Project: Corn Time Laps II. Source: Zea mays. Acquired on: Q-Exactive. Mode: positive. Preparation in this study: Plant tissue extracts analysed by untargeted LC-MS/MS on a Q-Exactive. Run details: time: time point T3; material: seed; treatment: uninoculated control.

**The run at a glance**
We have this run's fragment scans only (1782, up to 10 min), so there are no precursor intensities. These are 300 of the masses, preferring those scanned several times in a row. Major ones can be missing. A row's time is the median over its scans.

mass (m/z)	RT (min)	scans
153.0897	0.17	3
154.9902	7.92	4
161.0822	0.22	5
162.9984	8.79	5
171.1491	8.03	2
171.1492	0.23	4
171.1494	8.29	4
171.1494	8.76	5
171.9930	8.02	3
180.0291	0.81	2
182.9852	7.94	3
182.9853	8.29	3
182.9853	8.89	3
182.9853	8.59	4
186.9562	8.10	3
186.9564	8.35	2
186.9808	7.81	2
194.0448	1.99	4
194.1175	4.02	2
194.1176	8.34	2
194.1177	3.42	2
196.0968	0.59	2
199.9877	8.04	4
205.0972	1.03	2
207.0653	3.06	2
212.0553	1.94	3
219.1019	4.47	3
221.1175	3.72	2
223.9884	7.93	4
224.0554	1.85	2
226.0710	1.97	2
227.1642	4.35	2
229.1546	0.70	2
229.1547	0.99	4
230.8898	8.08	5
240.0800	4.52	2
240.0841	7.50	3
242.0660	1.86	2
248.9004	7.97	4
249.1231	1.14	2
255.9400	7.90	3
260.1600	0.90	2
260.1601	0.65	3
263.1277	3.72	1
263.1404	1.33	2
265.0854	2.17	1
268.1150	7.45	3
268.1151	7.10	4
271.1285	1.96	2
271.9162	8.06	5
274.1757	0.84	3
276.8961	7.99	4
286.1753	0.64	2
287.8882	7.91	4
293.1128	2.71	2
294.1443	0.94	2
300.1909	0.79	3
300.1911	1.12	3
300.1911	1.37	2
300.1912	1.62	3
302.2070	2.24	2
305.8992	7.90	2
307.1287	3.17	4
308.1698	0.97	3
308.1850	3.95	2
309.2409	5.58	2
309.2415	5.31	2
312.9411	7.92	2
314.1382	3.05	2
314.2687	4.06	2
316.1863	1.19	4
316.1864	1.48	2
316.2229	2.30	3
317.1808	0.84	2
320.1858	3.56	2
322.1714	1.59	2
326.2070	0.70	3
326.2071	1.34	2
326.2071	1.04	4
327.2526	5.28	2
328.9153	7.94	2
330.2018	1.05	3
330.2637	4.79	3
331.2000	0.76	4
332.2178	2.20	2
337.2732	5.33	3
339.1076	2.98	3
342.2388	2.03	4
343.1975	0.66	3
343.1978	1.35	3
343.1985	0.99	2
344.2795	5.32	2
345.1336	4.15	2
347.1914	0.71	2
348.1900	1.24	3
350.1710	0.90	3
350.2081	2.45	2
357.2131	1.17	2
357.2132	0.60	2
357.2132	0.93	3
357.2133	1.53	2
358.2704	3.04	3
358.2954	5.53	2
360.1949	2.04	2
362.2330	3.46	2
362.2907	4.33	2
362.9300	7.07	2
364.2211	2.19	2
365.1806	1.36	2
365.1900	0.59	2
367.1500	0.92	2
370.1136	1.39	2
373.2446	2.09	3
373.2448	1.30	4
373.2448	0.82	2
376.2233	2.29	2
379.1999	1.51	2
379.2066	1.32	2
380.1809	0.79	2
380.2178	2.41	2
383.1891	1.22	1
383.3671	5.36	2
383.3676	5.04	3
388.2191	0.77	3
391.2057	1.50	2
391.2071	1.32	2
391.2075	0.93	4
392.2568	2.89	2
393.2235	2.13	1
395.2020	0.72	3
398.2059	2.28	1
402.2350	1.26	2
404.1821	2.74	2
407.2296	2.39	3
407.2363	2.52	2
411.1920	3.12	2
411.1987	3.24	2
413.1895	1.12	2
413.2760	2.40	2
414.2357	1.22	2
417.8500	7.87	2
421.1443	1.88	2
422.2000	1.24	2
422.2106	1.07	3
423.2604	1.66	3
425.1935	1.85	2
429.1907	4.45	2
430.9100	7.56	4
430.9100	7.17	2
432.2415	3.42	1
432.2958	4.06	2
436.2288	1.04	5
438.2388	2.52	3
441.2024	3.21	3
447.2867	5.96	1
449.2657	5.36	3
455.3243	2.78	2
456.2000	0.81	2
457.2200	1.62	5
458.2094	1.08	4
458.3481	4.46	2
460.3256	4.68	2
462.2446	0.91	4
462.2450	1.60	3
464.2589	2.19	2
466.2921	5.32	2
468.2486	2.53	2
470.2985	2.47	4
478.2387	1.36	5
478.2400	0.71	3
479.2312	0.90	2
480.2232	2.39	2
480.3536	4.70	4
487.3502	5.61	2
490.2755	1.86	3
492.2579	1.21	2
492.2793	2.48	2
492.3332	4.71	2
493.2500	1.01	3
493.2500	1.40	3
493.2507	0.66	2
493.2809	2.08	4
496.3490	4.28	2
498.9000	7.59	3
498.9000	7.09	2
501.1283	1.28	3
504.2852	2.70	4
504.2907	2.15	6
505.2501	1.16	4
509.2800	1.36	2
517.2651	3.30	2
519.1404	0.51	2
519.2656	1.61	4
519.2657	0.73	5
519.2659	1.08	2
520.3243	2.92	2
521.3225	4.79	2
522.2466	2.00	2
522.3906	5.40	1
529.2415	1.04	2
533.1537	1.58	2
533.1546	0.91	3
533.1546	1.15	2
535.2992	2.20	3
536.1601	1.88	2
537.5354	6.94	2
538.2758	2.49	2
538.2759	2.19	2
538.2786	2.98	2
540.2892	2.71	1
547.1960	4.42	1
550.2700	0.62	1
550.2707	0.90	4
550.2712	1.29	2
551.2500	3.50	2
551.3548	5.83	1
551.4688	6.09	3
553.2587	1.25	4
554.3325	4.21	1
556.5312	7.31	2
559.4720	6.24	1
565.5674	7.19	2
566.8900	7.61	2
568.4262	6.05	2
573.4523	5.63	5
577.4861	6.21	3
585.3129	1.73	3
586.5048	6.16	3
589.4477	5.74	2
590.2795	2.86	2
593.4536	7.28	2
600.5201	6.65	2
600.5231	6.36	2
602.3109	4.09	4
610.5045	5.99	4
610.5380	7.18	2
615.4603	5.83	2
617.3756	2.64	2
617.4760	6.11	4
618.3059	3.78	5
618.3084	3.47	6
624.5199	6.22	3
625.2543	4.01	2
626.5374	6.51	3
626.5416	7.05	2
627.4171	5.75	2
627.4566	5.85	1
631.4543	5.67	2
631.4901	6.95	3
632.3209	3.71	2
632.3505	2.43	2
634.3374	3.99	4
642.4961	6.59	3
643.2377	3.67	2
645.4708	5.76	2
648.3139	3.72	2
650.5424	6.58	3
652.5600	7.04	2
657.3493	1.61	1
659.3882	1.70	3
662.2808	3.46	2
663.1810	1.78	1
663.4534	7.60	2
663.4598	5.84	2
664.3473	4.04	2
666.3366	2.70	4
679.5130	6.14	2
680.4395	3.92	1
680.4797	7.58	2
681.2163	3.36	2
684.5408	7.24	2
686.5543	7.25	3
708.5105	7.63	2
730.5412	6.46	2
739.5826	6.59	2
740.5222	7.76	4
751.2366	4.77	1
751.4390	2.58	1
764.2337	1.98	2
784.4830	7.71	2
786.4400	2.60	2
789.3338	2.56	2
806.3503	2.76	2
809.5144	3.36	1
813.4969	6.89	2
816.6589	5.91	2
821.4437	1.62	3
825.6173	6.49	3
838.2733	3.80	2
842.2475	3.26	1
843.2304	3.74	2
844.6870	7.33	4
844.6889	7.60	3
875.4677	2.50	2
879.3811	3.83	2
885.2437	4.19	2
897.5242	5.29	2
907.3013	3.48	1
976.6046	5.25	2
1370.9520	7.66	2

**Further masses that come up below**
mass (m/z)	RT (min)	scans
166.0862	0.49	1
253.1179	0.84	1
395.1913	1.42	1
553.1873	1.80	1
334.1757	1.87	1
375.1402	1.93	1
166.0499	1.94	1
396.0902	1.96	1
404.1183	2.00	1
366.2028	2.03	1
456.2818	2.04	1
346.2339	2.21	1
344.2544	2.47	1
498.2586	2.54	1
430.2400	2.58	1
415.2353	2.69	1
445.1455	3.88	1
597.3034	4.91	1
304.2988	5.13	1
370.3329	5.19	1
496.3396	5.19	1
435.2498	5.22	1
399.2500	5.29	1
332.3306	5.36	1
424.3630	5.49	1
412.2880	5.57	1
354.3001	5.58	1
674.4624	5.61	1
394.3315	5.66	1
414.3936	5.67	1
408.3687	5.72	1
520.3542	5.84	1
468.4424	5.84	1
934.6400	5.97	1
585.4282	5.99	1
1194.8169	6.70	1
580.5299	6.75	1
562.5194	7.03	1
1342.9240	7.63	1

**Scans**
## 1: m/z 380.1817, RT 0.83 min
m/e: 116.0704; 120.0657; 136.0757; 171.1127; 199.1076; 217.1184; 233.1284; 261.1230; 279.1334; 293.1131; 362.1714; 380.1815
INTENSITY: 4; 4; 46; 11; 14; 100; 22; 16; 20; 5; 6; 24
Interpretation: [M+H]+ of C18H25N3O6; probably Tyr-Pro-Thr, CC(O)C(NC(=O)C1CCCN1C(=O)C(N)Cc1ccc(O)cc1)C(=O)O or a near isomer. Estimated probability 0.73.
Peak assignments: 136.0757: C8H10NO+ | 171.1127: C8H15N2O2+ | 199.1076: C9H15N2O3+ | 217.1184: C9H17N2O4+ | 233.1284: C13H17N2O2+ | 261.1230: C14H17N2O3+ | 279.1334: C14H19N2O4+ | 293.1131: C14H17N2O5+ loss of C4H9NO | 362.1714: C18H24N3O5+ loss of H2O | 380.1815: C18H26N3O6+ (precursor)

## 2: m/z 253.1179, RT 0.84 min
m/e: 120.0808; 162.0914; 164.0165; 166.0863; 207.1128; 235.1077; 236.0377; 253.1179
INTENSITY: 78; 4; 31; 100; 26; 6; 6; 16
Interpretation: Ser-phe, NC(CO)C(=O)NC(Cc1ccccc1)C(=O)O or a close isomer (C12H16N2O4, [M+H]+). Estimated probability 0.91. Class: Carboxylic acids and derivatives.
Peak assignments: 120.0808: C8H10N+ | 162.0914: C10H12NO+ loss of C2H5NO3 | 166.0863: C9H12NO2+ loss of C3H5NO2 | 207.1128: C11H15N2O2+ loss of CH2O2 | 235.1077: C12H15N2O3+ loss of H2O | 253.1179: C12H17N2O4+ (precursor)

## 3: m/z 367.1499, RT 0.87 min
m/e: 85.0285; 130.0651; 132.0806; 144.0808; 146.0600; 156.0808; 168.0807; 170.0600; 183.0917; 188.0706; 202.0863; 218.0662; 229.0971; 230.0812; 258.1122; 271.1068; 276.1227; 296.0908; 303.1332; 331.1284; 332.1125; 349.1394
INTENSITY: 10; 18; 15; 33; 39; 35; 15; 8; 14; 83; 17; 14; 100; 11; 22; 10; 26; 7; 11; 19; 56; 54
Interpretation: C17H22N2O7, [M+H]+: 1-beta-D-Glucopyranosyl-L-tryptophan or an isomer (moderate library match). NC(Cc1cn(C2OC(CO)C(O)C(O)C2O)c2ccccc12)C(=O)O. (Nucleosides, nucleotides, and analogues > Nucleoside and nucleotide analogues).
Peak assignments: 85.0285: C4H5O2+ | 130.0651: C9H8N+ | 132.0806: C9H10N+ | 144.0808: C10H10N+ | 146.0600: C9H8NO+ | 156.0808: C11H10N+ | 168.0807: C12H10N+ | 170.0600: C11H8NO+ | 183.0917: C12H11N2+ | 188.0706: C11H10NO2+ | 202.0863: C12H12NO2+ | 218.0662: C8H12NO6+ | 229.0971: C13H13N2O2+ | 230.0812: C13H12NO3+ | 258.1122: C15H16NO3+ | 276.1227: C15H18NO4+ loss of C2H5NO3 | 303.1332: C16H19N2O4+ loss of CH2O2 + H2O | 332.1125: C17H18NO6+ loss of H2O + NH3

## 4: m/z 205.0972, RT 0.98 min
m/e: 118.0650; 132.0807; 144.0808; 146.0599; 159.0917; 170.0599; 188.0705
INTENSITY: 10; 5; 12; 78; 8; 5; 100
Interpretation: [M+H]+ of Tryptophan (C11H12N2O2); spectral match. NC(Cc1c[nH]c2ccccc12)C(=O)O Alternative with the same formula: O=C(O)CNCc1c[nH]c2ccccc12. (Organoheterocyclic compounds > Indoles and derivatives).
Peak assignments: 118.0650: C8H8N+ loss of C3H5NO2 | 132.0807: C9H10N+ loss of C2H3NO2 | 144.0808: C10H10N+ loss of CH3NO2 | 146.0599: C9H8NO+ loss of C2H5NO | 159.0917: C10H11N2+ loss of CH2O2 | 170.0599: C11H8NO+ loss of H2O + NH3 | 188.0705: C11H10NO2+ loss of NH3

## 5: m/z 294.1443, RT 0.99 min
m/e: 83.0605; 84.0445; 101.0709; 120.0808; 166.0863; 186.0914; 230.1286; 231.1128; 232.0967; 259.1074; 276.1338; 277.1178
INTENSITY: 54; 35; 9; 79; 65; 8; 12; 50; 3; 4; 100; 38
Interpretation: [M+H]+ of C14H19N3O4; a weak lead is Gln-Phe, NC(=O)CCC(N)C(=O)NC(Cc1ccccc1)C(=O)O or something close to it. Estimated probability 0.69. Class: Carboxylic acids and derivatives.
Peak assignments: 83.0605: C4H7N2+ | 84.0445: C4H6NO+ | 101.0709: C4H9N2O+ | 120.0808: C8H10N+ | 166.0863: C9H12NO2+ | 186.0914: C12H12NO+ | 230.1286: C13H16N3O+ loss of CH2O2 + H2O | 231.1128: C13H15N2O2+ loss of CH5NO2 | 259.1074: C14H15N2O3+ loss of H2O + NH3 | 276.1338: C14H18N3O3+ loss of H2O | 277.1178: C14H17N2O4+ loss of NH3

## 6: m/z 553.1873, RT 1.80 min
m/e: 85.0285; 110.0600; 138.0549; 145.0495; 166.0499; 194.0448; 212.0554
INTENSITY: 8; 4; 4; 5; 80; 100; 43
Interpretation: [M+NH4]+ of C21H29NO15; a weak lead is DIBOA dihexose, COc1ccc2c(c1)OC(OC1OC(CO)C(O)C(OC3OC(CO)C(O)C(O)C3O)C1O)C(=O)N2O or something close to it. Estimated probability 0.53. Class: Benzoxazines.
Candidates for C21H29NO15 [M+NH4]+, with the chance of each: DIBOA dihexose, COc1ccc2c(c1)OC(OC1OC(CO)C(O)C(OC3OC(CO)C(O)C(O)C3O)C1O)C(=O)N2O (0.26) | COc1ccc2c(c1)OC(OC1OC(CO)C(O)C(O)C1O)C(=O)N2OC1OC(CO)C(O)C(O)C1O (0.13) | COc1ccc2c(c1)OC(OC1OC(COC3OC(CO)C(O)C(O)C3O)C(O)C(O)C1O)C(=O)N2O (in silico) (0.05) | COc1ccc2c(c1)OC(OC1OC(CO)C(OC3OC(CO)C(O)C(O)C3O)C(O)C1O)C(=O)N2O (in silico) (0.03) | DIMBOA + O-Hex-Hex, COc1ccc2c(c1)OC(OC1OC(CO)C(O)C(O)C1OC1OC(CO)C(O)C(O)C1O)C(=O)N2O (in silico) (0.03) | other (0.50)
Peak assignments: 85.0285: C4H5O2+ | 145.0495: C6H9O4+ | 166.0499: C8H8NO3+ | 194.0448: C9H8NO4+ | 212.0554: C9H10NO5+

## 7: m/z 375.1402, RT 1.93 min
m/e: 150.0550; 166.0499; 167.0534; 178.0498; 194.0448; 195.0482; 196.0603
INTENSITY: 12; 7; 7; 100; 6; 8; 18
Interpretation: [M+NH4]+ of C15H19NO9; a weak lead is HMBOA + O-Hex, COc1ccc2c(c1)OC(OC1OC(CO)C(O)C(O)C1O)C(=O)N2 or something close to it. Estimated probability 0.69.
Peak assignments: 150.0550: C8H8NO2+ | 166.0499: C8H8NO3+ | 178.0498: C9H8NO3+ | 194.0448: C9H8NO4+ | 196.0603: C9H10NO4+

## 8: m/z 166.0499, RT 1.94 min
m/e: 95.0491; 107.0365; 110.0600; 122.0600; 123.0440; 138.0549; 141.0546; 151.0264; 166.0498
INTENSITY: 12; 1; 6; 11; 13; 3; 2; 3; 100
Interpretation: Tentative: Coixol (C8H7NO3, [M+H]+), COc1ccc2[nH]c(=O)oc2c1, or a close isomer. Belongs to Organoheterocyclic compounds / Benzoxazoles.
Peak assignments: 95.0491: C6H7O+ loss of C2HNO2 | 110.0600: C6H8NO+ loss of C2O2 | 122.0600: C7H8NO+ loss of CO2 | 123.0440: C7H7O2+ loss of HNCO | 138.0549: C7H8NO2+ loss of CO | 151.0264: C7H5NO3+• | 166.0498: C8H8NO3+ (precursor)

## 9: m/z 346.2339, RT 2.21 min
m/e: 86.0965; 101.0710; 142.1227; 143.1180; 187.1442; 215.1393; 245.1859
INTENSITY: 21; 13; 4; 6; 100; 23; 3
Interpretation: [M+H]+ of C16H31N3O5; a weak lead is Thr-Ile-Leu, CCC(C)C(NC(=O)C(N)C(C)O)C(=O)NC(CC(C)C)C(=O)O or something close to it. Estimated probability 0.51. Class: Polypeptides.
Candidates for C16H31N3O5 [M+H]+, with the chance of each: Thr-Ile-Leu, CCC(C)C(NC(=O)C(N)C(C)O)C(=O)NC(CC(C)C)C(=O)O (0.09) | Thr-Ile-Ile, CCC(C)C(NC(=O)C(NC(=O)C(N)C(C)O)C(C)CC)C(=O)O (0.05) | Thr-Leu-Leu, CC(C)CC(NC(=O)C(CC(C)C)NC(=O)C(N)C(C)O)C(=O)O (0.05) | Thr-Leu-Ile, CCC(C)C(NC(=O)C(CC(C)C)NC(=O)C(N)C(C)O)C(=O)O (0.04) | other (0.77)
Peak assignments: 86.0965: C5H12N+ | 101.0710: C4H9N2O+ | 142.1227: C8H16NO+ | 143.1180: C7H15N2O+ | 187.1442: C9H19N2O2+ | 215.1393: C10H19N2O3+

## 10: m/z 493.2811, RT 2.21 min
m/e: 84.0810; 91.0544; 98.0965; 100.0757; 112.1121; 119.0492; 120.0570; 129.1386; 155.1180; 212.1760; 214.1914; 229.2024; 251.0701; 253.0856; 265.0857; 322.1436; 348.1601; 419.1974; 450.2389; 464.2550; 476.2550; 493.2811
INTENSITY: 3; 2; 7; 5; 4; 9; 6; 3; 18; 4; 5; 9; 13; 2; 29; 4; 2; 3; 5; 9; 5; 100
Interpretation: [M+H]+ of C28H36N4O4; a weak lead is O=C1C2c3cc(ccc3OC2c2ccc(O)cc2)C2CC(O)=NCCCN1CCCCNCCCN2 or something close to it. Estimated probability 0.52. Class: 2-arylbenzofuran flavonoids.
Candidates for C28H36N4O4 [M+H]+, with the chance of each: O=C1C2c3cc(ccc3OC2c2ccc(O)cc2)C2CC(O)=NCCCN1CCCCNCCCN2 (0.35) | O=C1CC2NCCCNCCCCN(CCCN1)C(=O)C=Cc1ccc(O)c(c1)Oc1ccc2cc1 (0.12) | O=C1CC2NCCCNCCCCN(CCCN1)C(=O)C1c3c(cccc32)OC1c1ccc(O)cc1 (0.11) | O=C1CC2NCCCCNCCCN(CCCN1)C(=O)C1c3cc2ccc3OC1c1ccc(O)cc1 (0.06) | other (0.36)
Peak assignments: 84.0810: C5H10N+ | 91.0544: C7H7+ | 98.0965: C6H12N+ | 100.0757: C5H10NO+ | 112.1121: C7H14N+ | 119.0492: C8H7O+ | 120.0570: C8H8O+• | 129.1386: C7H17N2+ | 155.1180: C8H15N2O+ | 212.1760: C11H22N3O+ | 214.1914: C11H24N3O+ | 229.2024: C11H25N4O+ | 251.0701: C16H11O3+ | 253.0856: C16H13O3+ | 265.0857: C17H13O3+ | 322.1436: C20H20NO3+ | 348.1601: C22H22NO3+ | 419.1974: C25H27N2O4+ loss of C3H10N2 | 450.2389: C26H32N3O4+ loss of C2H5N | 464.2550: C27H34N3O4+ loss of CH3N | 476.2550: C28H34N3O4+ loss of NH3 | 493.2811: C28H37N4O4+ (precursor)

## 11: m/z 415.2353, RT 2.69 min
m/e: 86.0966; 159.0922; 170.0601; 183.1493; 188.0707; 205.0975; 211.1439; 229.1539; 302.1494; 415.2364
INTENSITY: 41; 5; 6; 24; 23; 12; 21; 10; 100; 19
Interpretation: [M+H]+ of C22H30N4O4; a weak lead is CC(C)CC(N)C(=O)N1CCCC1C(=O)NC(Cc1c[nH]c2ccccc12)C(=O)O or something close to it. Estimated probability 0.52. Class: Carboxylic acids and derivatives.
Candidates for C22H30N4O4 [M+H]+, with the chance of each: CC(C)CC(N)C(=O)N1CCCC1C(=O)NC(Cc1c[nH]c2ccccc12)C(=O)O (0.17) | other (0.83)
Peak assignments: 86.0966: C5H12N+ | 159.0922: C10H11N2+ | 170.0601: C11H8NO+ | 183.1493: C10H19N2O+ | 188.0707: C11H10NO2+ | 205.0975: C11H13N2O2+ | 211.1439: C11H19N2O2+ | 229.1539: C11H21N2O3+ | 302.1494: C16H20N3O3+ | 415.2364: C22H31N4O4+ (precursor)

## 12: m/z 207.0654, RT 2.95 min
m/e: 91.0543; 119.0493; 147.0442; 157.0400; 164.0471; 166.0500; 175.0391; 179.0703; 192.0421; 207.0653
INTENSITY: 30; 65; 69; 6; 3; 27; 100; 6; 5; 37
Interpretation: Level 2: Sinapic acid | C11H12O5 | [M+H-H2O]+ | COc1cc(C=CC(=O)O)cc(OC)c1O. Belongs to Phenylpropanoids and polyketides / Cinnamic acids and derivatives.
Peak assignments: 91.0543: C7H7+ benzyl/tropylium | 119.0493: C8H7O+ loss of C3H4O3 | 147.0442: C9H7O2+ coumaroyl acylium | 175.0391: C10H7O3+ loss of CH4O | 179.0703: C10H11O3+ loss of CO | 207.0653: C11H11O4+ (precursor)

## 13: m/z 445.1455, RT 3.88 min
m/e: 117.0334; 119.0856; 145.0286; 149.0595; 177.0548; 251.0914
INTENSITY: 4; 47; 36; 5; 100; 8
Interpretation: Tentatively Diferuloyl glycerol, COc1cc(C=CC(=O)OCC(O)COC(=O)C=Cc2ccc(O)c(OC)c2)ccc1O (C23H24O9, [M+H]+). Estimated probability 0.58.
Candidates for C23H24O9 [M+H]+, with the chance of each: Diferuloyl glycerol, COc1cc(C=CC(=O)OCC(O)COC(=O)C=Cc2ccc(O)c(OC)c2)ccc1O (0.58) | 1,2-diferuloyl-glycerol, COc1cc(C=CC(=O)OCC(CO)OC(=O)C=Cc2ccc(O)c(OC)c2)ccc1O (0.26) | other (0.16)
Peak assignments: 119.0856: C9H11+ | 145.0286: C9H5O2+ | 149.0595: C9H9O2+ | 177.0548: C10H9O3+ | 251.0914: C13H15O5+

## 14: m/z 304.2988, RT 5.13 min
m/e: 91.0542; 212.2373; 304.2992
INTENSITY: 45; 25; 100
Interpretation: Benzododecinium, CCCCCCCCCCCC[N+](C)(C)Cc1ccccc1 or a close isomer (C21H38N, [M]+). Estimated probability 0.97. Class: Benzene and substituted derivatives.
Peak assignments: 91.0542: C7H7+ | 212.2373: C14H30N+ loss of C7H8 | 304.2992: C21H38N+ (precursor)

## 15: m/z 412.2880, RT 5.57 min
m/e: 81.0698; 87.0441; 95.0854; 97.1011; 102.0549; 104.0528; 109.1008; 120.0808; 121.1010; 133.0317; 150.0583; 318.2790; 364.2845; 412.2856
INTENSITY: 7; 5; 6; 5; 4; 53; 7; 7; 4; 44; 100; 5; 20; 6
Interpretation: A weak lead: FA 18:2 amide of methionine, C23H41NO3S, [M+H]+. Estimated probability 0.59.
Peak assignments: 81.0698: C6H9+ | 87.0441: C4H7O2+ | 95.0854: C7H11+ | 97.1011: C7H13+ | 102.0549: C4H8NO2+ | 104.0528: C4H10NS+ | 109.1008: C8H13+ | 120.0808: C8H10N+ | 121.1010: C9H13+ | 133.0317: C5H9O2S+ | 150.0583: C5H12NO2S+ | 318.2790: C21H36NO+ loss of C2H6O2S | 364.2845: C22H38NO3+ loss of CH4S | 412.2856: C23H42NO3S+ (precursor)

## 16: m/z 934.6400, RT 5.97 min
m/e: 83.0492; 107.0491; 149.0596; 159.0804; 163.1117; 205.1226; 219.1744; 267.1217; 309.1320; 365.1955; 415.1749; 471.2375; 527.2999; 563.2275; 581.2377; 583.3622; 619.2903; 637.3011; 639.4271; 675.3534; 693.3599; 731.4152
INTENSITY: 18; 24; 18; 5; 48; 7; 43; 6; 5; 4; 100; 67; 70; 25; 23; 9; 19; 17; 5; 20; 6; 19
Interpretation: Likely CC(C)(C)c1cc(CCC(=O)OCC(CO)(COC(=O)CCc2cc(C(C)(C)C)c(O)c(C(C)(C)C)c2)COC(=O)CCc2cc(C(C)(C)C)c(O)c(C(C)(C)C)c2)cc(C(C)(C)C)c1O (C56H84O10, [M+NH4]+). Estimated probability 0.75.
Candidates for C56H84O10 [M+NH4]+, with the chance of each: CC(C)(C)c1cc(CCC(=O)OCC(CO)(COC(=O)CCc2cc(C(C)(C)C)c(O)c(C(C)(C)C)c2)COC(=O)CCc2cc(C(C)(C)C)c(O)c(C(C)(C)C)c2)cc(C(C)(C)C)c1O (0.75) | other (0.25)
Peak assignments: 83.0492: C5H7O+ | 107.0491: C7H7O+ hydroxybenzyl | 149.0596: C9H9O2+ | 159.0804: C11H11O+ | 163.1117: C11H15O+ | 205.1226: C13H17O2+ | 219.1744: C15H23O+ (*Cc1cc(C(C)(C)C)c(O)c(C(C)(C)C)c1) | 267.1217: C14H19O5+ | 309.1320: C16H21O6+ | 365.1955: C20H29O6+ | 415.1749: C23H27O7+ | 471.2375: C27H35O7+ | 527.2999: C31H43O7+ | 581.2377: C32H37O10+ | 583.3622: C35H51O7+ | 637.3011: C36H45O10+ | 639.4271: C39H59O7+ | 693.3599: C40H53O10+

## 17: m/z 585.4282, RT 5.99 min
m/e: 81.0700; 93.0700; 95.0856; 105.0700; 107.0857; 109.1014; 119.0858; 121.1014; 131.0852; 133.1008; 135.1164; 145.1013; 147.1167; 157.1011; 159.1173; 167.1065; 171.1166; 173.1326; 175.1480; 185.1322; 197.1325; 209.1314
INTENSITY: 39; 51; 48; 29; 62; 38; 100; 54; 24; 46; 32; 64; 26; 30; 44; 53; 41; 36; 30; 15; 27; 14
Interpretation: Formula C40H56O3, ion [M+H]+. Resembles Antheraxanthin (CC(C=CC=C(C)C=CC1=C(C)CC(O)CC1(C)C)=CC=CC=C(C)C=CC=C(C)C=CC12OC1(C)CC(O)CC2(C)C) but not peak for peak; possibly an isomer. (Lipids and lipid-like molecules / Prenol lipids).
Peak assignments: 93.0700: C7H9+ | 95.0856: C7H11+ | 105.0700: C8H9+ | 107.0857: C8H11+ | 109.1014: C8H13+ | 119.0858: C9H11+ | 121.1014: C9H13+ | 131.0852: C10H11+ | 133.1008: C10H13+ | 135.1164: C10H15+ | 145.1013: C11H13+ | 147.1167: C11H15+ | 157.1011: C12H13+ | 159.1173: C12H15+ | 171.1166: C13H15+ | 173.1326: C13H17+ | 175.1480: C13H19+ | 185.1322: C14H17+ | 197.1325: C15H17+ | 209.1314: C16H17+

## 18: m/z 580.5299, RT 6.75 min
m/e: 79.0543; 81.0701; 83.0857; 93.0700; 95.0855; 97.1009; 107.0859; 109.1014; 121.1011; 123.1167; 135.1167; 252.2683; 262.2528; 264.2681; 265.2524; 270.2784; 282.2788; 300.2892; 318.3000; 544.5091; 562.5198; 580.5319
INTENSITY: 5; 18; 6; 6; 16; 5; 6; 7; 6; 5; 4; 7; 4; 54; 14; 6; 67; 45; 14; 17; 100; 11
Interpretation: A weak lead: Cer 36:2;O3, C36H69NO4, [M+H]+. Estimated probability 0.65.
Peak assignments: 79.0543: C6H7+ | 81.0701: C6H9+ | 83.0857: C6H11+ | 93.0700: C7H9+ | 95.0855: C7H11+ | 97.1009: C7H13+ | 107.0859: C8H11+ | 109.1014: C8H13+ | 121.1011: C9H13+ | 123.1167: C9H15+ | 252.2683: C17H34N+ | 262.2528: C18H32N+ | 264.2681: C18H34N+ | 265.2524: C18H33O+ | 270.2784: C17H36NO+ | 282.2788: C18H36NO+ | 300.2892: C18H38NO2+ | 318.3000: C18H40NO3+ | 544.5091: C36H66NO2+ loss of 2 H2O | 562.5198: C36H68NO3+ loss of H2O | 580.5319: C36H70NO4+ (precursor)

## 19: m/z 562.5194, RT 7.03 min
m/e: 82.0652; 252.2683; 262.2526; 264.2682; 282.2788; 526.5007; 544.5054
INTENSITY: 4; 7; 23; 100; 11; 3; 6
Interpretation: Fragments are those of a ceramide. Mass fits Cer 18:1;O2/18:2, C36H67NO3, as [M+H]+.
Peak assignments: 252.2683: C17H34N+ | 262.2526: C18H32N+ | 264.2682: C18H34N+ | 282.2788: C18H36NO+

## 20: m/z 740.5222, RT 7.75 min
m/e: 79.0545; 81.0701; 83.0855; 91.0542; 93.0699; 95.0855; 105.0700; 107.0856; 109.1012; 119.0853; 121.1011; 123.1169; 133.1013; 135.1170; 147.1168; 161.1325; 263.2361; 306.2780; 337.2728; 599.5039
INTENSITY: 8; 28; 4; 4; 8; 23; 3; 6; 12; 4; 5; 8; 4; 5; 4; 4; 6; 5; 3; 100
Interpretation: PE 36:4, C41H74NO8P, [M+H]+; phosphatidylethanolamine by its class-specific fragments.
Peak assignments: 79.0545: C6H7+ | 81.0701: C6H9+ | 83.0855: C6H11+ | 93.0699: C7H9+ | 95.0855: C7H11+ | 107.0856: C8H11+ | 109.1012: C8H13+ | 121.1011: C9H13+ | 123.1169: C9H15+ | 133.1013: C10H13+ | 135.1170: C10H15+ | 263.2361: C18H31O+ | 306.2780: C20H36NO+ | 599.5039: C39H67O4+

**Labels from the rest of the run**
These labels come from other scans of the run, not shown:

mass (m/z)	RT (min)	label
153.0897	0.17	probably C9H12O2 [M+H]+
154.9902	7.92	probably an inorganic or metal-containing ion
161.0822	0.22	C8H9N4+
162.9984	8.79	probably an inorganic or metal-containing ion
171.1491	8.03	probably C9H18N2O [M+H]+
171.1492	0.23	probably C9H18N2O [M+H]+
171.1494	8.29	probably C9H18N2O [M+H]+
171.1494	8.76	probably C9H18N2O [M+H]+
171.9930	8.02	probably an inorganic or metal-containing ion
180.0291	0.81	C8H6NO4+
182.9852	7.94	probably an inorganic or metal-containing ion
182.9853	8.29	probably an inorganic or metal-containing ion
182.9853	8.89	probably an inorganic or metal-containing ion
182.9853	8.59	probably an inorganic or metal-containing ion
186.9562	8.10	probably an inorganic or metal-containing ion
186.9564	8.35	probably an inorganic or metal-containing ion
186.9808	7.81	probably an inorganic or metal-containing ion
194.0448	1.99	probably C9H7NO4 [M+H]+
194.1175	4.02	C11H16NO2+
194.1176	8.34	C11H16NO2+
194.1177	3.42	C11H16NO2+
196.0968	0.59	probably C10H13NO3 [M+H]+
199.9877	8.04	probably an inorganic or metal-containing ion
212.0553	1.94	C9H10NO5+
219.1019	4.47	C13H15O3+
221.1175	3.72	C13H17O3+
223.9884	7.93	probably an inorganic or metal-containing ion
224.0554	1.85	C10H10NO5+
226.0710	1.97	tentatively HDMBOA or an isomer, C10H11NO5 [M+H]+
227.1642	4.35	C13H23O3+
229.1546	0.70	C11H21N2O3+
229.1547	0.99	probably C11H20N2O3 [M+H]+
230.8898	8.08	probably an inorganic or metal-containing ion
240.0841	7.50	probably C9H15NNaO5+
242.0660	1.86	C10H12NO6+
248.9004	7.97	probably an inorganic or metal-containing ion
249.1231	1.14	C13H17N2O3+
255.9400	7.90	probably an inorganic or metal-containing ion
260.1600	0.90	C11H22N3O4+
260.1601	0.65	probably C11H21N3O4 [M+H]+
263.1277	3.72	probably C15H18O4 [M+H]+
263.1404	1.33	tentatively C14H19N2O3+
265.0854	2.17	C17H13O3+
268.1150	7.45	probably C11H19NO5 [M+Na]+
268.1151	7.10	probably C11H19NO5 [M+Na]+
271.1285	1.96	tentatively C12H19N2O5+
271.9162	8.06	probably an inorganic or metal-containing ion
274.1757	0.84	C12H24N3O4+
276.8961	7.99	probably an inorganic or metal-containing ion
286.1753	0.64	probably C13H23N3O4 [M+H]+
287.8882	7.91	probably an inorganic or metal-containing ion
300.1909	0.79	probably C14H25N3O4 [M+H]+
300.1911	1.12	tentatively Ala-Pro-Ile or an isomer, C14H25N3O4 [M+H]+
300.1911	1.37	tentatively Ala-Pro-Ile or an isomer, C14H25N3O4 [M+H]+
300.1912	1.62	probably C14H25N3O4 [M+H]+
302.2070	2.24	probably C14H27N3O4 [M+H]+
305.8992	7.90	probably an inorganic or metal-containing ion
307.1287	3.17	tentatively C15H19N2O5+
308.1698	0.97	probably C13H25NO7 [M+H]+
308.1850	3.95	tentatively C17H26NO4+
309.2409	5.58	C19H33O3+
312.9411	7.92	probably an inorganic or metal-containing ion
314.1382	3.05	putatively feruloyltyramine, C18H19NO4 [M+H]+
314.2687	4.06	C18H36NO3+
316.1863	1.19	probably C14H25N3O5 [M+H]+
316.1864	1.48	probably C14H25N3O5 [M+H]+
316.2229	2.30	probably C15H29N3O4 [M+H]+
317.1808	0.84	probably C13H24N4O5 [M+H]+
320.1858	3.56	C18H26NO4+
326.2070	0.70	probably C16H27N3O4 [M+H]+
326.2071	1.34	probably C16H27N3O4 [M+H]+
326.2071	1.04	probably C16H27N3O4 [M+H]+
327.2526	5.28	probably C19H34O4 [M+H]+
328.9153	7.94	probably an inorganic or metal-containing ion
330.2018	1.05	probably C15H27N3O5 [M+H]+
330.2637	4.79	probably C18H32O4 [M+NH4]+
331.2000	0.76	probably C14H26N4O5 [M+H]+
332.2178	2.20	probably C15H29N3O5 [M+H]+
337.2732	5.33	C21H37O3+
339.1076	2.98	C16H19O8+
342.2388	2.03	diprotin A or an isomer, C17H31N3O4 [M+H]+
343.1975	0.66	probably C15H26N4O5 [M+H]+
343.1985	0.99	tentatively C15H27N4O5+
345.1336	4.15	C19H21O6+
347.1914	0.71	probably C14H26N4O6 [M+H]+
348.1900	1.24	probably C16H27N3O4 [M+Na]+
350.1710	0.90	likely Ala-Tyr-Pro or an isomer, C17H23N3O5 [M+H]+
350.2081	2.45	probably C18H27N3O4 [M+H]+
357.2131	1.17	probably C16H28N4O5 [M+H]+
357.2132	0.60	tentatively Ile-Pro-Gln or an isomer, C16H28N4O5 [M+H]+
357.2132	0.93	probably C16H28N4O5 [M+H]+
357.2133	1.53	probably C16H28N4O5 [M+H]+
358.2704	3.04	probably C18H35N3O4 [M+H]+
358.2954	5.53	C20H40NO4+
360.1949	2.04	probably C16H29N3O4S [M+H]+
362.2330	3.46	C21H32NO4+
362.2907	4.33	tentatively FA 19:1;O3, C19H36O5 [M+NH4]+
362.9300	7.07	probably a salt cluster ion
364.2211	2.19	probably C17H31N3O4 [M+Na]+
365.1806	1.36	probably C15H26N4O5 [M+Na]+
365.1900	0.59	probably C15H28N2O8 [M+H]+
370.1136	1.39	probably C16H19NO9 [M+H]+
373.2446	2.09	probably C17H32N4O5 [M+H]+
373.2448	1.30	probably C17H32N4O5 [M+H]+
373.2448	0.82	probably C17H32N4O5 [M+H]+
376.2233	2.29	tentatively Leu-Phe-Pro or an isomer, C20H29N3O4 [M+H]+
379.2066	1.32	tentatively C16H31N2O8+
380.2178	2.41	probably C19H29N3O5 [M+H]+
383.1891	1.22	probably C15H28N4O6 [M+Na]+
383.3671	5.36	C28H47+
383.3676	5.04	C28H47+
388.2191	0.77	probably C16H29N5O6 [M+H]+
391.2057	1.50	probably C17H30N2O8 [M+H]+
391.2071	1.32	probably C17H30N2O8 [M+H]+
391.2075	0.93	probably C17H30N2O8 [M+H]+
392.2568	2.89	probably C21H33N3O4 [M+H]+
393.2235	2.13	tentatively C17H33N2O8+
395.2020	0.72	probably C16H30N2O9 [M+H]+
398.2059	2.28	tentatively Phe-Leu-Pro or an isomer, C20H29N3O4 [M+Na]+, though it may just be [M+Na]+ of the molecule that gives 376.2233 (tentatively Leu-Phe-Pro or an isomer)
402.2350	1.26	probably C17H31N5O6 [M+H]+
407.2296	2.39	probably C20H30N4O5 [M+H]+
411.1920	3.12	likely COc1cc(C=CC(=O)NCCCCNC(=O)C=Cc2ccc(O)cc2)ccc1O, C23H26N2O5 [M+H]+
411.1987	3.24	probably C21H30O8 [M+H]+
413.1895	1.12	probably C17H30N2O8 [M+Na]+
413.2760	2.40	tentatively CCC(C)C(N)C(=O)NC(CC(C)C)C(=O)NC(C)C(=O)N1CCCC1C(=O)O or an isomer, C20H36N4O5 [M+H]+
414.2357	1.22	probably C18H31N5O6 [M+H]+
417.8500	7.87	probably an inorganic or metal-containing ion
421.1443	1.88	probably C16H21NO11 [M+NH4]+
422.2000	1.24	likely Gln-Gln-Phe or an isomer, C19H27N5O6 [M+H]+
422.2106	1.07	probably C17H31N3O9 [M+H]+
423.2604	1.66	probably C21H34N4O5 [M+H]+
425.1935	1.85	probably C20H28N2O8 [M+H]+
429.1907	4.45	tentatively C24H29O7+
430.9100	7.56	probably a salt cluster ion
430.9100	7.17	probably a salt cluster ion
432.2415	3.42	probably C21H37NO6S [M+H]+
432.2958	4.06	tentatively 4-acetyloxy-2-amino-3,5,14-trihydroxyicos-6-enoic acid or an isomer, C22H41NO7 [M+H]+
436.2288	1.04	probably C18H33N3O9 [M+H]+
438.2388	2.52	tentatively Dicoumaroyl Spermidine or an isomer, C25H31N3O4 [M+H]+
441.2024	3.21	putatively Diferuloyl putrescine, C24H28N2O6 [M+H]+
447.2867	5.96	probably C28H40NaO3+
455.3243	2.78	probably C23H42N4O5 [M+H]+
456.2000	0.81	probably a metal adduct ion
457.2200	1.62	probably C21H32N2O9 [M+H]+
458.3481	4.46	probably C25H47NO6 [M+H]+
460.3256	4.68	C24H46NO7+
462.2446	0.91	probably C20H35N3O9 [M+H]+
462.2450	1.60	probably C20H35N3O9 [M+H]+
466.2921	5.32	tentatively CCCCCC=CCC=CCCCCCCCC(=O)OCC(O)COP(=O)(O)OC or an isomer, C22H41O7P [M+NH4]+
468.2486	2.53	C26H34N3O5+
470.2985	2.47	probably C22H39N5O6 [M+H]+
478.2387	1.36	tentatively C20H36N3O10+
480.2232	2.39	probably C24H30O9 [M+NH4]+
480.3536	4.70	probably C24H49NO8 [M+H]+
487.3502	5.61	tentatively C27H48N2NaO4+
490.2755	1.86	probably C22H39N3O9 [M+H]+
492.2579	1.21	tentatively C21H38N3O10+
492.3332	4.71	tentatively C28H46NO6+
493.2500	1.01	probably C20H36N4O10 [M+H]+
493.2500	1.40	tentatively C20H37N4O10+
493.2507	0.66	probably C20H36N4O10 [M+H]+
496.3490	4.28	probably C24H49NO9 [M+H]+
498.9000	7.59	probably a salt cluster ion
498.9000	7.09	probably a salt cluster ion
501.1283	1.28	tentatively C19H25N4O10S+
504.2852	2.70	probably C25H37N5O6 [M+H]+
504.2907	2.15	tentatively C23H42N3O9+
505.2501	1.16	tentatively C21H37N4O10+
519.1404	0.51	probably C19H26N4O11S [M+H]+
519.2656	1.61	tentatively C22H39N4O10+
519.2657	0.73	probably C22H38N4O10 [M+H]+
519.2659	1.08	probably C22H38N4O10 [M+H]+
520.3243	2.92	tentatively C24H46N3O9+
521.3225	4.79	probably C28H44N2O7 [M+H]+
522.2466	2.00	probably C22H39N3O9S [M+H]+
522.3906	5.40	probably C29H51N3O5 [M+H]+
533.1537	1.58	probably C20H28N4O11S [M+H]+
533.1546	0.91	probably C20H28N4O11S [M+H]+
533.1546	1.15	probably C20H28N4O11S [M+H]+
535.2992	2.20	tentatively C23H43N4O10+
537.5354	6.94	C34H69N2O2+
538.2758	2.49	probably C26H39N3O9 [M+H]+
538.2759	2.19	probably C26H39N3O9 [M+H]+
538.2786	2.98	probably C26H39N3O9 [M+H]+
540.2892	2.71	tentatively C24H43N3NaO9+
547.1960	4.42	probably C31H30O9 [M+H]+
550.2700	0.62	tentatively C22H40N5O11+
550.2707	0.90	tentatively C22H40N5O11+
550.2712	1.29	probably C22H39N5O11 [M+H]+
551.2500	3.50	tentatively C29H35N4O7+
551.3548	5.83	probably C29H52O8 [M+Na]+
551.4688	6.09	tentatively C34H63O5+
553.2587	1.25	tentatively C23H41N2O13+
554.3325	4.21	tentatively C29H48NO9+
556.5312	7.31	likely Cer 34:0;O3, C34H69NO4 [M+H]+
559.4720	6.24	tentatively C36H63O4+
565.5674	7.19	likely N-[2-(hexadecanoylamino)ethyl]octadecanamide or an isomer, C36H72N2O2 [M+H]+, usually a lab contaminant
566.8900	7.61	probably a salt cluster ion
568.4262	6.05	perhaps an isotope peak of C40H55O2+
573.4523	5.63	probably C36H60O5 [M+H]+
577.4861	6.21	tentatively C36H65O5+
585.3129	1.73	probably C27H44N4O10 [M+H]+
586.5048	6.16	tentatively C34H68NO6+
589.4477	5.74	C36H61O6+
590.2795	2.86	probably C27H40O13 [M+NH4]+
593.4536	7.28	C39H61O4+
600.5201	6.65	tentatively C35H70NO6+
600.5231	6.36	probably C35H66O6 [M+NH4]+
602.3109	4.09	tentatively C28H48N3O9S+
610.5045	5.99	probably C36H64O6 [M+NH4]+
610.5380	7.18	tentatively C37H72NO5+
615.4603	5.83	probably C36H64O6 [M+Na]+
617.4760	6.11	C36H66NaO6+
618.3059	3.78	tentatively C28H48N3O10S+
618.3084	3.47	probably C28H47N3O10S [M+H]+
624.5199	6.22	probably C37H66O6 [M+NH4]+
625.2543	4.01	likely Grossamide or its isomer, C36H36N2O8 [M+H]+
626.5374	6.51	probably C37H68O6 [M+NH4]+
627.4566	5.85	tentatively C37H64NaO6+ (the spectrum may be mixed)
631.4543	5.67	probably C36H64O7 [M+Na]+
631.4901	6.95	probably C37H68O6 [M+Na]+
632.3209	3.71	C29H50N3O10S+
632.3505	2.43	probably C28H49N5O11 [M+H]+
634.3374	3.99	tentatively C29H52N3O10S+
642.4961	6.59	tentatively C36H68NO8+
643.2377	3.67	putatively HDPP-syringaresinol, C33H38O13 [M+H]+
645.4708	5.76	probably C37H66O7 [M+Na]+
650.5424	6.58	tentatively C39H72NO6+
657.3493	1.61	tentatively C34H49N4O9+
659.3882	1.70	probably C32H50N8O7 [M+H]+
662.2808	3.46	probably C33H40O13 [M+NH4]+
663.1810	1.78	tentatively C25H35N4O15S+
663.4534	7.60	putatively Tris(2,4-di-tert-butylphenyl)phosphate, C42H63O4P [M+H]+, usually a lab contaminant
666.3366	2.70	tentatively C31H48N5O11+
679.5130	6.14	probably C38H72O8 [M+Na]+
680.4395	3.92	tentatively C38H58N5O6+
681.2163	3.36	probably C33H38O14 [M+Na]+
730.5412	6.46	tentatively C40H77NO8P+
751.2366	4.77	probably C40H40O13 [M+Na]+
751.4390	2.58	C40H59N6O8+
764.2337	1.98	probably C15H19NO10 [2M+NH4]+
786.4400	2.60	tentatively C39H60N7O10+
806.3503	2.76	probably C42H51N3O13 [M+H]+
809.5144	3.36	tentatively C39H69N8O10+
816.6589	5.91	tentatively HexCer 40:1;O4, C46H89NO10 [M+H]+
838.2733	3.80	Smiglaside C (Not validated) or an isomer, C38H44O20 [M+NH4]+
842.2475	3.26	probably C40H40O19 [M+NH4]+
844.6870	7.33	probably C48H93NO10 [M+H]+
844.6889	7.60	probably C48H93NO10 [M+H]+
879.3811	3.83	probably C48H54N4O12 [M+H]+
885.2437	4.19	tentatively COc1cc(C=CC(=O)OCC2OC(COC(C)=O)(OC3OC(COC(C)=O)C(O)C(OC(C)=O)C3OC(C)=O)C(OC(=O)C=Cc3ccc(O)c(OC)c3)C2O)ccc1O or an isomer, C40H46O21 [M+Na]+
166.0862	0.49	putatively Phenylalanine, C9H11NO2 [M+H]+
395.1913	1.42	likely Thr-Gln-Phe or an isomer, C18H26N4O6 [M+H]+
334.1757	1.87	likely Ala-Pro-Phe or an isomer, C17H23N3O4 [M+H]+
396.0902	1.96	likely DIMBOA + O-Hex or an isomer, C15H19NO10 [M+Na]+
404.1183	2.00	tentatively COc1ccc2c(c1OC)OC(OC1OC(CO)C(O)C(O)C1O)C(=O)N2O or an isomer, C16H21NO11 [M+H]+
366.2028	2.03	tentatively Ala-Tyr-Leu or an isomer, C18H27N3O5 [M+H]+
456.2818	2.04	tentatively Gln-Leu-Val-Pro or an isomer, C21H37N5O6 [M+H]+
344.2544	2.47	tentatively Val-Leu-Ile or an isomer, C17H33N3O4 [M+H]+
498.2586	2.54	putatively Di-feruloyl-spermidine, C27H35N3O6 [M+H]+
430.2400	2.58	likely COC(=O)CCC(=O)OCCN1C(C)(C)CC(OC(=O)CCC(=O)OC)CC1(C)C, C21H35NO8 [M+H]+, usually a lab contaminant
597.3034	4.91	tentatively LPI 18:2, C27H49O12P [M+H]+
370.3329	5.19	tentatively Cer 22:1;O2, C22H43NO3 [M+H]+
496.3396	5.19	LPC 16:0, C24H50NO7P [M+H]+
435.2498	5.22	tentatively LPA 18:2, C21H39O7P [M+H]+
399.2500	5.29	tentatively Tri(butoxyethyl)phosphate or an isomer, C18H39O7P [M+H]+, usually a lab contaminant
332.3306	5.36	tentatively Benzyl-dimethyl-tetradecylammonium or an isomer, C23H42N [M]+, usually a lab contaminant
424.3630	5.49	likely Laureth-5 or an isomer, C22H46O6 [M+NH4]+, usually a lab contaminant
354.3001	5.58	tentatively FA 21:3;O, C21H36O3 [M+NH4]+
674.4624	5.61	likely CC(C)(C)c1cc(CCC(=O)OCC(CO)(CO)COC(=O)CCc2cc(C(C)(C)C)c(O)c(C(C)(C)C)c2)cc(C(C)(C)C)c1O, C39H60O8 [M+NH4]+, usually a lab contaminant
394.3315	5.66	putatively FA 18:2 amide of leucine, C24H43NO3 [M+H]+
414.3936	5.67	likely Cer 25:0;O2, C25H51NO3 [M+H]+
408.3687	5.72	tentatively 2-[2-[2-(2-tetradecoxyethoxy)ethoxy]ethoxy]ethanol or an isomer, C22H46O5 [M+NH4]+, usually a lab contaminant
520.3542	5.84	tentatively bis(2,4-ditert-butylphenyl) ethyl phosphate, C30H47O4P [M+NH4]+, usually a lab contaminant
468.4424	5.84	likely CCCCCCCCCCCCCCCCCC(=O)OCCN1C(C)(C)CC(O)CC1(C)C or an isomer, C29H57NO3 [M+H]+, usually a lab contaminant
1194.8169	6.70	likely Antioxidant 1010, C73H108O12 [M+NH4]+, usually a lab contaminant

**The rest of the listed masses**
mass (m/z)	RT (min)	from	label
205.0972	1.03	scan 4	putatively Tryptophan or an isomer, C11H12N2O2 [M+H]+
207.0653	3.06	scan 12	putatively Sinapic acid, C11H12O5 [M+H-H2O]+
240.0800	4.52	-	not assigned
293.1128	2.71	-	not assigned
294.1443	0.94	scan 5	tentatively Gln-Phe or an isomer, C14H19N3O4 [M+H]+
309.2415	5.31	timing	probably [M+H-H2O]+ of the molecule that gives 327.2526 (C19H34O4)
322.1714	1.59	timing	probably [M+Na]+ of the molecule that gives 300.1912 (C14H25N3O4)
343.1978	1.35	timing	probably [M+H]+ of the molecule that gives 365.1806 (C15H26N4O5)
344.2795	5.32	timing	probably [M+NH4]+ of the molecule that gives 327.2526 (C19H34O4)
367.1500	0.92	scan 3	tentatively 1-beta-D-Glucopyranosyl-L-tryptophan or an isomer, C17H22N2O7 [M+H]+
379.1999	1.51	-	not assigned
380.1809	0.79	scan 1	likely Tyr-Pro-Thr or an isomer, C18H25N3O6 [M+H]+
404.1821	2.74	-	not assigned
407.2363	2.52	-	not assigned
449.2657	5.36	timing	probably [M+H]+ of the molecule that gives 466.2921 (tentatively CCCCCC=CCC=CCCCCCCCC(=O)OCC(O)COP(=O)(O)OC or an isomer)
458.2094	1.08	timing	probably [M+Na]+ of the molecule that gives 436.2288 (C18H33N3O9)
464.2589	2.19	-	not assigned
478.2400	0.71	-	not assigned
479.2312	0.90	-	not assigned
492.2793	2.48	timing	probably [M+Na]+ of the molecule that gives 470.2985 (C22H39N5O6)
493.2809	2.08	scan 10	tentatively O=C1C2c3cc(ccc3OC2c2ccc(O)cc2)C2CC(O)=NCCCN1CCCCNCCCN2 or an isomer, C28H36N4O4 [M+H]+
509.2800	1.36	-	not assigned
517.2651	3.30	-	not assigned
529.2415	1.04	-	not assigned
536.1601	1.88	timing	probably [M+H]+ of the molecule that gives 553.1873 (tentatively DIBOA dihexose or an isomer)
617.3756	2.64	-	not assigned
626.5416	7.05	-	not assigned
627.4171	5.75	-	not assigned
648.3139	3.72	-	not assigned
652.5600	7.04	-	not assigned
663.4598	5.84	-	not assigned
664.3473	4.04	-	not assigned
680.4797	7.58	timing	probably [M+NH4]+ of the molecule that gives 663.4534 (putatively Tris(2,4-di-tert-butylphenyl)phosphate), usually a lab contaminant
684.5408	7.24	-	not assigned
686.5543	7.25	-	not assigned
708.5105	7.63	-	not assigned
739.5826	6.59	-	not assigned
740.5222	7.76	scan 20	PE 36:4, C41H74NO8P [M+H]+
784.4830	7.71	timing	probably [M+2Na-H]+ of the molecule that gives 740.5222 (PE 36:4)
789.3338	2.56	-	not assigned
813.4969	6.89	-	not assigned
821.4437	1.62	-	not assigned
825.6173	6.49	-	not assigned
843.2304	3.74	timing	probably [M+Na]+ of the molecule that gives 838.2733 (Smiglaside C (Not validated) or an isomer)
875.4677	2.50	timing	probably [2M+H]+ of the molecule that gives 438.2388 (tentatively Dicoumaroyl Spermidine or an isomer)
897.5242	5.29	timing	probably [2M+H]+ of the molecule that gives 466.2921 (tentatively CCCCCC=CCC=CCCCCCCCC(=O)OCC(O)COP(=O)(O)OC or an isomer)
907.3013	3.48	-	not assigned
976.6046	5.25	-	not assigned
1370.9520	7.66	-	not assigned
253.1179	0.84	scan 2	Ser-phe or an isomer, C12H16N2O4 [M+H]+
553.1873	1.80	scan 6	tentatively DIBOA dihexose or an isomer, C21H29NO15 [M+NH4]+
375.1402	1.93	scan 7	tentatively HMBOA + O-Hex or an isomer, C15H19NO9 [M+NH4]+
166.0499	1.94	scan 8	tentatively Coixol or an isomer, C8H7NO3 [M+H]+
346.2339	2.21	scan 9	tentatively Thr-Ile-Leu or an isomer, C16H31N3O5 [M+H]+
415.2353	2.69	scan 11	tentatively CC(C)CC(N)C(=O)N1CCCC1C(=O)NC(Cc1c[nH]c2ccccc12)C(=O)O or an isomer, C22H30N4O4 [M+H]+
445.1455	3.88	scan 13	tentatively Diferuloyl glycerol, C23H24O9 [M+H]+
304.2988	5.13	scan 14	Benzododecinium or an isomer, C21H38N [M]+, usually a lab contaminant
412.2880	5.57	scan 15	tentatively FA 18:2 amide of methionine, C23H41NO3S [M+H]+
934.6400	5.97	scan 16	likely CC(C)(C)c1cc(CCC(=O)OCC(CO)(COC(=O)CCc2cc(C(C)(C)C)c(O)c(C(C)(C)C)c2)COC(=O)CCc2cc(C(C)(C)C)c(O)c(C(C)(C)C)c2)cc(C(C)(C)C)c1O, C56H84O10 [M+NH4]+, usually a lab contaminant
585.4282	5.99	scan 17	tentatively Antheraxanthin or an isomer, C40H56O3 [M+H]+
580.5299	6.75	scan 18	tentatively Cer 36:2;O3, C36H69NO4 [M+H]+
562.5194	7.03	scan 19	Cer 18:1;O2/18:2, C36H67NO3 [M+H]+
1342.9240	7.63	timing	probably [2M+NH4]+ of the molecule that gives 663.4534 (putatively Tris(2,4-di-tert-butylphenyl)phosphate), usually a lab contaminant

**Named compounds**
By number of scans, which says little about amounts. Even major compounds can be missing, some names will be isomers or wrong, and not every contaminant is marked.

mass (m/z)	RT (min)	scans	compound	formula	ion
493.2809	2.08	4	tentatively O=C1C2c3cc(ccc3OC2c2ccc(O)cc2)C2CC(O)=NCCCN1CCCCNCCCN2 or an isomer	C28H36N4O4	[M+H]+
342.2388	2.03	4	diprotin A or an isomer	C17H31N3O4	[M+H]+
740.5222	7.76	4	PE 36:4	C41H74NO8P	[M+H]+
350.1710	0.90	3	likely Ala-Tyr-Pro or an isomer	C17H23N3O5	[M+H]+
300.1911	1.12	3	tentatively Ala-Pro-Ile or an isomer	C14H25N3O4	[M+H]+
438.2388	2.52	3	tentatively Dicoumaroyl Spermidine or an isomer	C25H31N3O4	[M+H]+
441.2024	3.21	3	putatively Diferuloyl putrescine	C24H28N2O6	[M+H]+
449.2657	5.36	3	tentatively CCCCCC=CCC=CCCCCCCCC(=O)OCC(O)COP(=O)(O)OC or an isomer	C22H41O7P	probably [M+H]+
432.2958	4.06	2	tentatively 4-acetyloxy-2-amino-3,5,14-trihydroxyicos-6-enoic acid or an isomer	C22H41NO7	[M+H]+
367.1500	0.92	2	tentatively 1-beta-D-Glucopyranosyl-L-tryptophan or an isomer	C17H22N2O7	[M+H]+
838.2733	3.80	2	Smiglaside C (Not validated) or an isomer	C38H44O20	[M+NH4]+
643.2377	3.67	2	putatively HDPP-syringaresinol	C33H38O13	[M+H]+
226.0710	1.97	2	tentatively HDMBOA or an isomer	C10H11NO5	[M+H]+
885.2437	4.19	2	tentatively COc1cc(C=CC(=O)OCC2OC(COC(C)=O)(OC3OC(COC(C)=O)C(O)C(OC(C)=O)C3OC(C)=O)C(OC(=O)C=Cc3ccc(O)c(OC)c3)C2O)ccc1O or an isomer	C40H46O21	[M+Na]+
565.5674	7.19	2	likely N-[2-(hexadecanoylamino)ethyl]octadecanamide or an isomer, usually a lab contaminant	C36H72N2O2	[M+H]+
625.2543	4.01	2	likely Grossamide or its isomer	C36H36N2O8	[M+H]+
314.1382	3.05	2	putatively feruloyltyramine	C18H19NO4	[M+H]+
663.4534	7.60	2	putatively Tris(2,4-di-tert-butylphenyl)phosphate, usually a lab contaminant	C42H63O4P	[M+H]+
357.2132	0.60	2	tentatively Ile-Pro-Gln or an isomer	C16H28N4O5	[M+H]+
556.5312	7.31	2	likely Cer 34:0;O3	C34H69NO4	[M+H]+
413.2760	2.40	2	tentatively CCC(C)C(N)C(=O)NC(CC(C)C)C(=O)NC(C)C(=O)N1CCCC1C(=O)O or an isomer	C20H36N4O5	[M+H]+
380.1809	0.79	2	likely Tyr-Pro-Thr or an isomer	C18H25N3O6	[M+H]+
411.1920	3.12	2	likely COc1cc(C=CC(=O)NCCCCNC(=O)C=Cc2ccc(O)cc2)ccc1O	C23H26N2O5	[M+H]+
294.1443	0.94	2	tentatively Gln-Phe or an isomer	C14H19N3O4	[M+H]+
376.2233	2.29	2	tentatively Leu-Phe-Pro or an isomer	C20H29N3O4	[M+H]+
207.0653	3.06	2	putatively Sinapic acid	C11H12O5	[M+H-H2O]+
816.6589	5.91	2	tentatively HexCer 40:1;O4	C46H89NO10	[M+H]+
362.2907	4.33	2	tentatively FA 19:1;O3	C19H36O5	[M+NH4]+
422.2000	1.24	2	likely Gln-Gln-Phe or an isomer	C19H27N5O6	[M+H]+
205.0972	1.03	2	putatively Tryptophan or an isomer	C11H12N2O2	[M+H]+
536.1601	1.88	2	tentatively DIBOA dihexose or an isomer	C21H29NO15	probably [M+H]+
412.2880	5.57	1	tentatively FA 18:2 amide of methionine	C23H41NO3S	[M+H]+
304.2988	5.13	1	Benzododecinium or an isomer, usually a lab contaminant	C21H38N	[M]+
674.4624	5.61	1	likely CC(C)(C)c1cc(CCC(=O)OCC(CO)(CO)COC(=O)CCc2cc(C(C)(C)C)c(O)c(C(C)(C)C)c2)cc(C(C)(C)C)c1O, usually a lab contaminant	C39H60O8	[M+NH4]+
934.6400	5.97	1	likely CC(C)(C)c1cc(CCC(=O)OCC(CO)(COC(=O)CCc2cc(C(C)(C)C)c(O)c(C(C)(C)C)c2)COC(=O)CCc2cc(C(C)(C)C)c(O)c(C(C)(C)C)c2)cc(C(C)(C)C)c1O, usually a lab contaminant	C56H84O10	[M+NH4]+
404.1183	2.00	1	tentatively COc1ccc2c(c1OC)OC(OC1OC(CO)C(O)C(O)C1O)C(=O)N2O or an isomer	C16H21NO11	[M+H]+
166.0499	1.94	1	tentatively Coixol or an isomer	C8H7NO3	[M+H]+
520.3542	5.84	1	tentatively bis(2,4-ditert-butylphenyl) ethyl phosphate, usually a lab contaminant	C30H47O4P	[M+NH4]+
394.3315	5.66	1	putatively FA 18:2 amide of leucine	C24H43NO3	[M+H]+
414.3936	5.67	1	likely Cer 25:0;O2	C25H51NO3	[M+H]+
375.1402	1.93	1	tentatively HMBOA + O-Hex or an isomer	C15H19NO9	[M+NH4]+
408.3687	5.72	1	tentatively 2-[2-[2-(2-tetradecoxyethoxy)ethoxy]ethoxy]ethanol or an isomer, usually a lab contaminant	C22H46O5	[M+NH4]+
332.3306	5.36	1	tentatively Benzyl-dimethyl-tetradecylammonium or an isomer, usually a lab contaminant	C23H42N	[M]+
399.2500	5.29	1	tentatively Tri(butoxyethyl)phosphate or an isomer, usually a lab contaminant	C18H39O7P	[M+H]+
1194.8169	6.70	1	likely Antioxidant 1010, usually a lab contaminant	C73H108O12	[M+NH4]+
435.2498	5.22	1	tentatively LPA 18:2	C21H39O7P	[M+H]+
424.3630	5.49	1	likely Laureth-5 or an isomer, usually a lab contaminant	C22H46O6	[M+NH4]+
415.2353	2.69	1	tentatively CC(C)CC(N)C(=O)N1CCCC1C(=O)NC(Cc1c[nH]c2ccccc12)C(=O)O or an isomer	C22H30N4O4	[M+H]+
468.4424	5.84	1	likely CCCCCCCCCCCCCCCCCC(=O)OCCN1C(C)(C)CC(O)CC1(C)C or an isomer, usually a lab contaminant	C29H57NO3	[M+H]+
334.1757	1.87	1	likely Ala-Pro-Phe or an isomer	C17H23N3O4	[M+H]+
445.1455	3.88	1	tentatively Diferuloyl glycerol	C23H24O9	[M+H]+
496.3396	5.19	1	LPC 16:0	C24H50NO7P	[M+H]+
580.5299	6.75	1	tentatively Cer 36:2;O3	C36H69NO4	[M+H]+
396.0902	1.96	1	likely DIMBOA + O-Hex or an isomer	C15H19NO10	[M+Na]+
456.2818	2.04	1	tentatively Gln-Leu-Val-Pro or an isomer	C21H37N5O6	[M+H]+
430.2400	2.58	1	likely COC(=O)CCC(=O)OCCN1C(C)(C)CC(OC(=O)CCC(=O)OC)CC1(C)C, usually a lab contaminant	C21H35NO8	[M+H]+
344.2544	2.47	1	tentatively Val-Leu-Ile or an isomer	C17H33N3O4	[M+H]+
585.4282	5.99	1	tentatively Antheraxanthin or an isomer	C40H56O3	[M+H]+
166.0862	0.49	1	putatively Phenylalanine	C9H11NO2	[M+H]+
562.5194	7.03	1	Cer 18:1;O2/18:2	C36H67NO3	[M+H]+
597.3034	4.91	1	tentatively LPI 18:2	C27H49O12P	[M+H]+
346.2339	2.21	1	tentatively Thr-Ile-Leu or an isomer	C16H31N3O5	[M+H]+
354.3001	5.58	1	tentatively FA 21:3;O	C21H36O3	[M+NH4]+
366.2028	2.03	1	tentatively Ala-Tyr-Leu or an isomer	C18H27N3O5	[M+H]+
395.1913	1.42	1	likely Thr-Gln-Phe or an isomer	C18H26N4O6	[M+H]+
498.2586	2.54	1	putatively Di-feruloyl-spermidine	C27H35N3O6	[M+H]+
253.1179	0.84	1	Ser-phe or an isomer	C12H16N2O4	[M+H]+
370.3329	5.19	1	tentatively Cer 22:1;O2	C22H43NO3	[M+H]+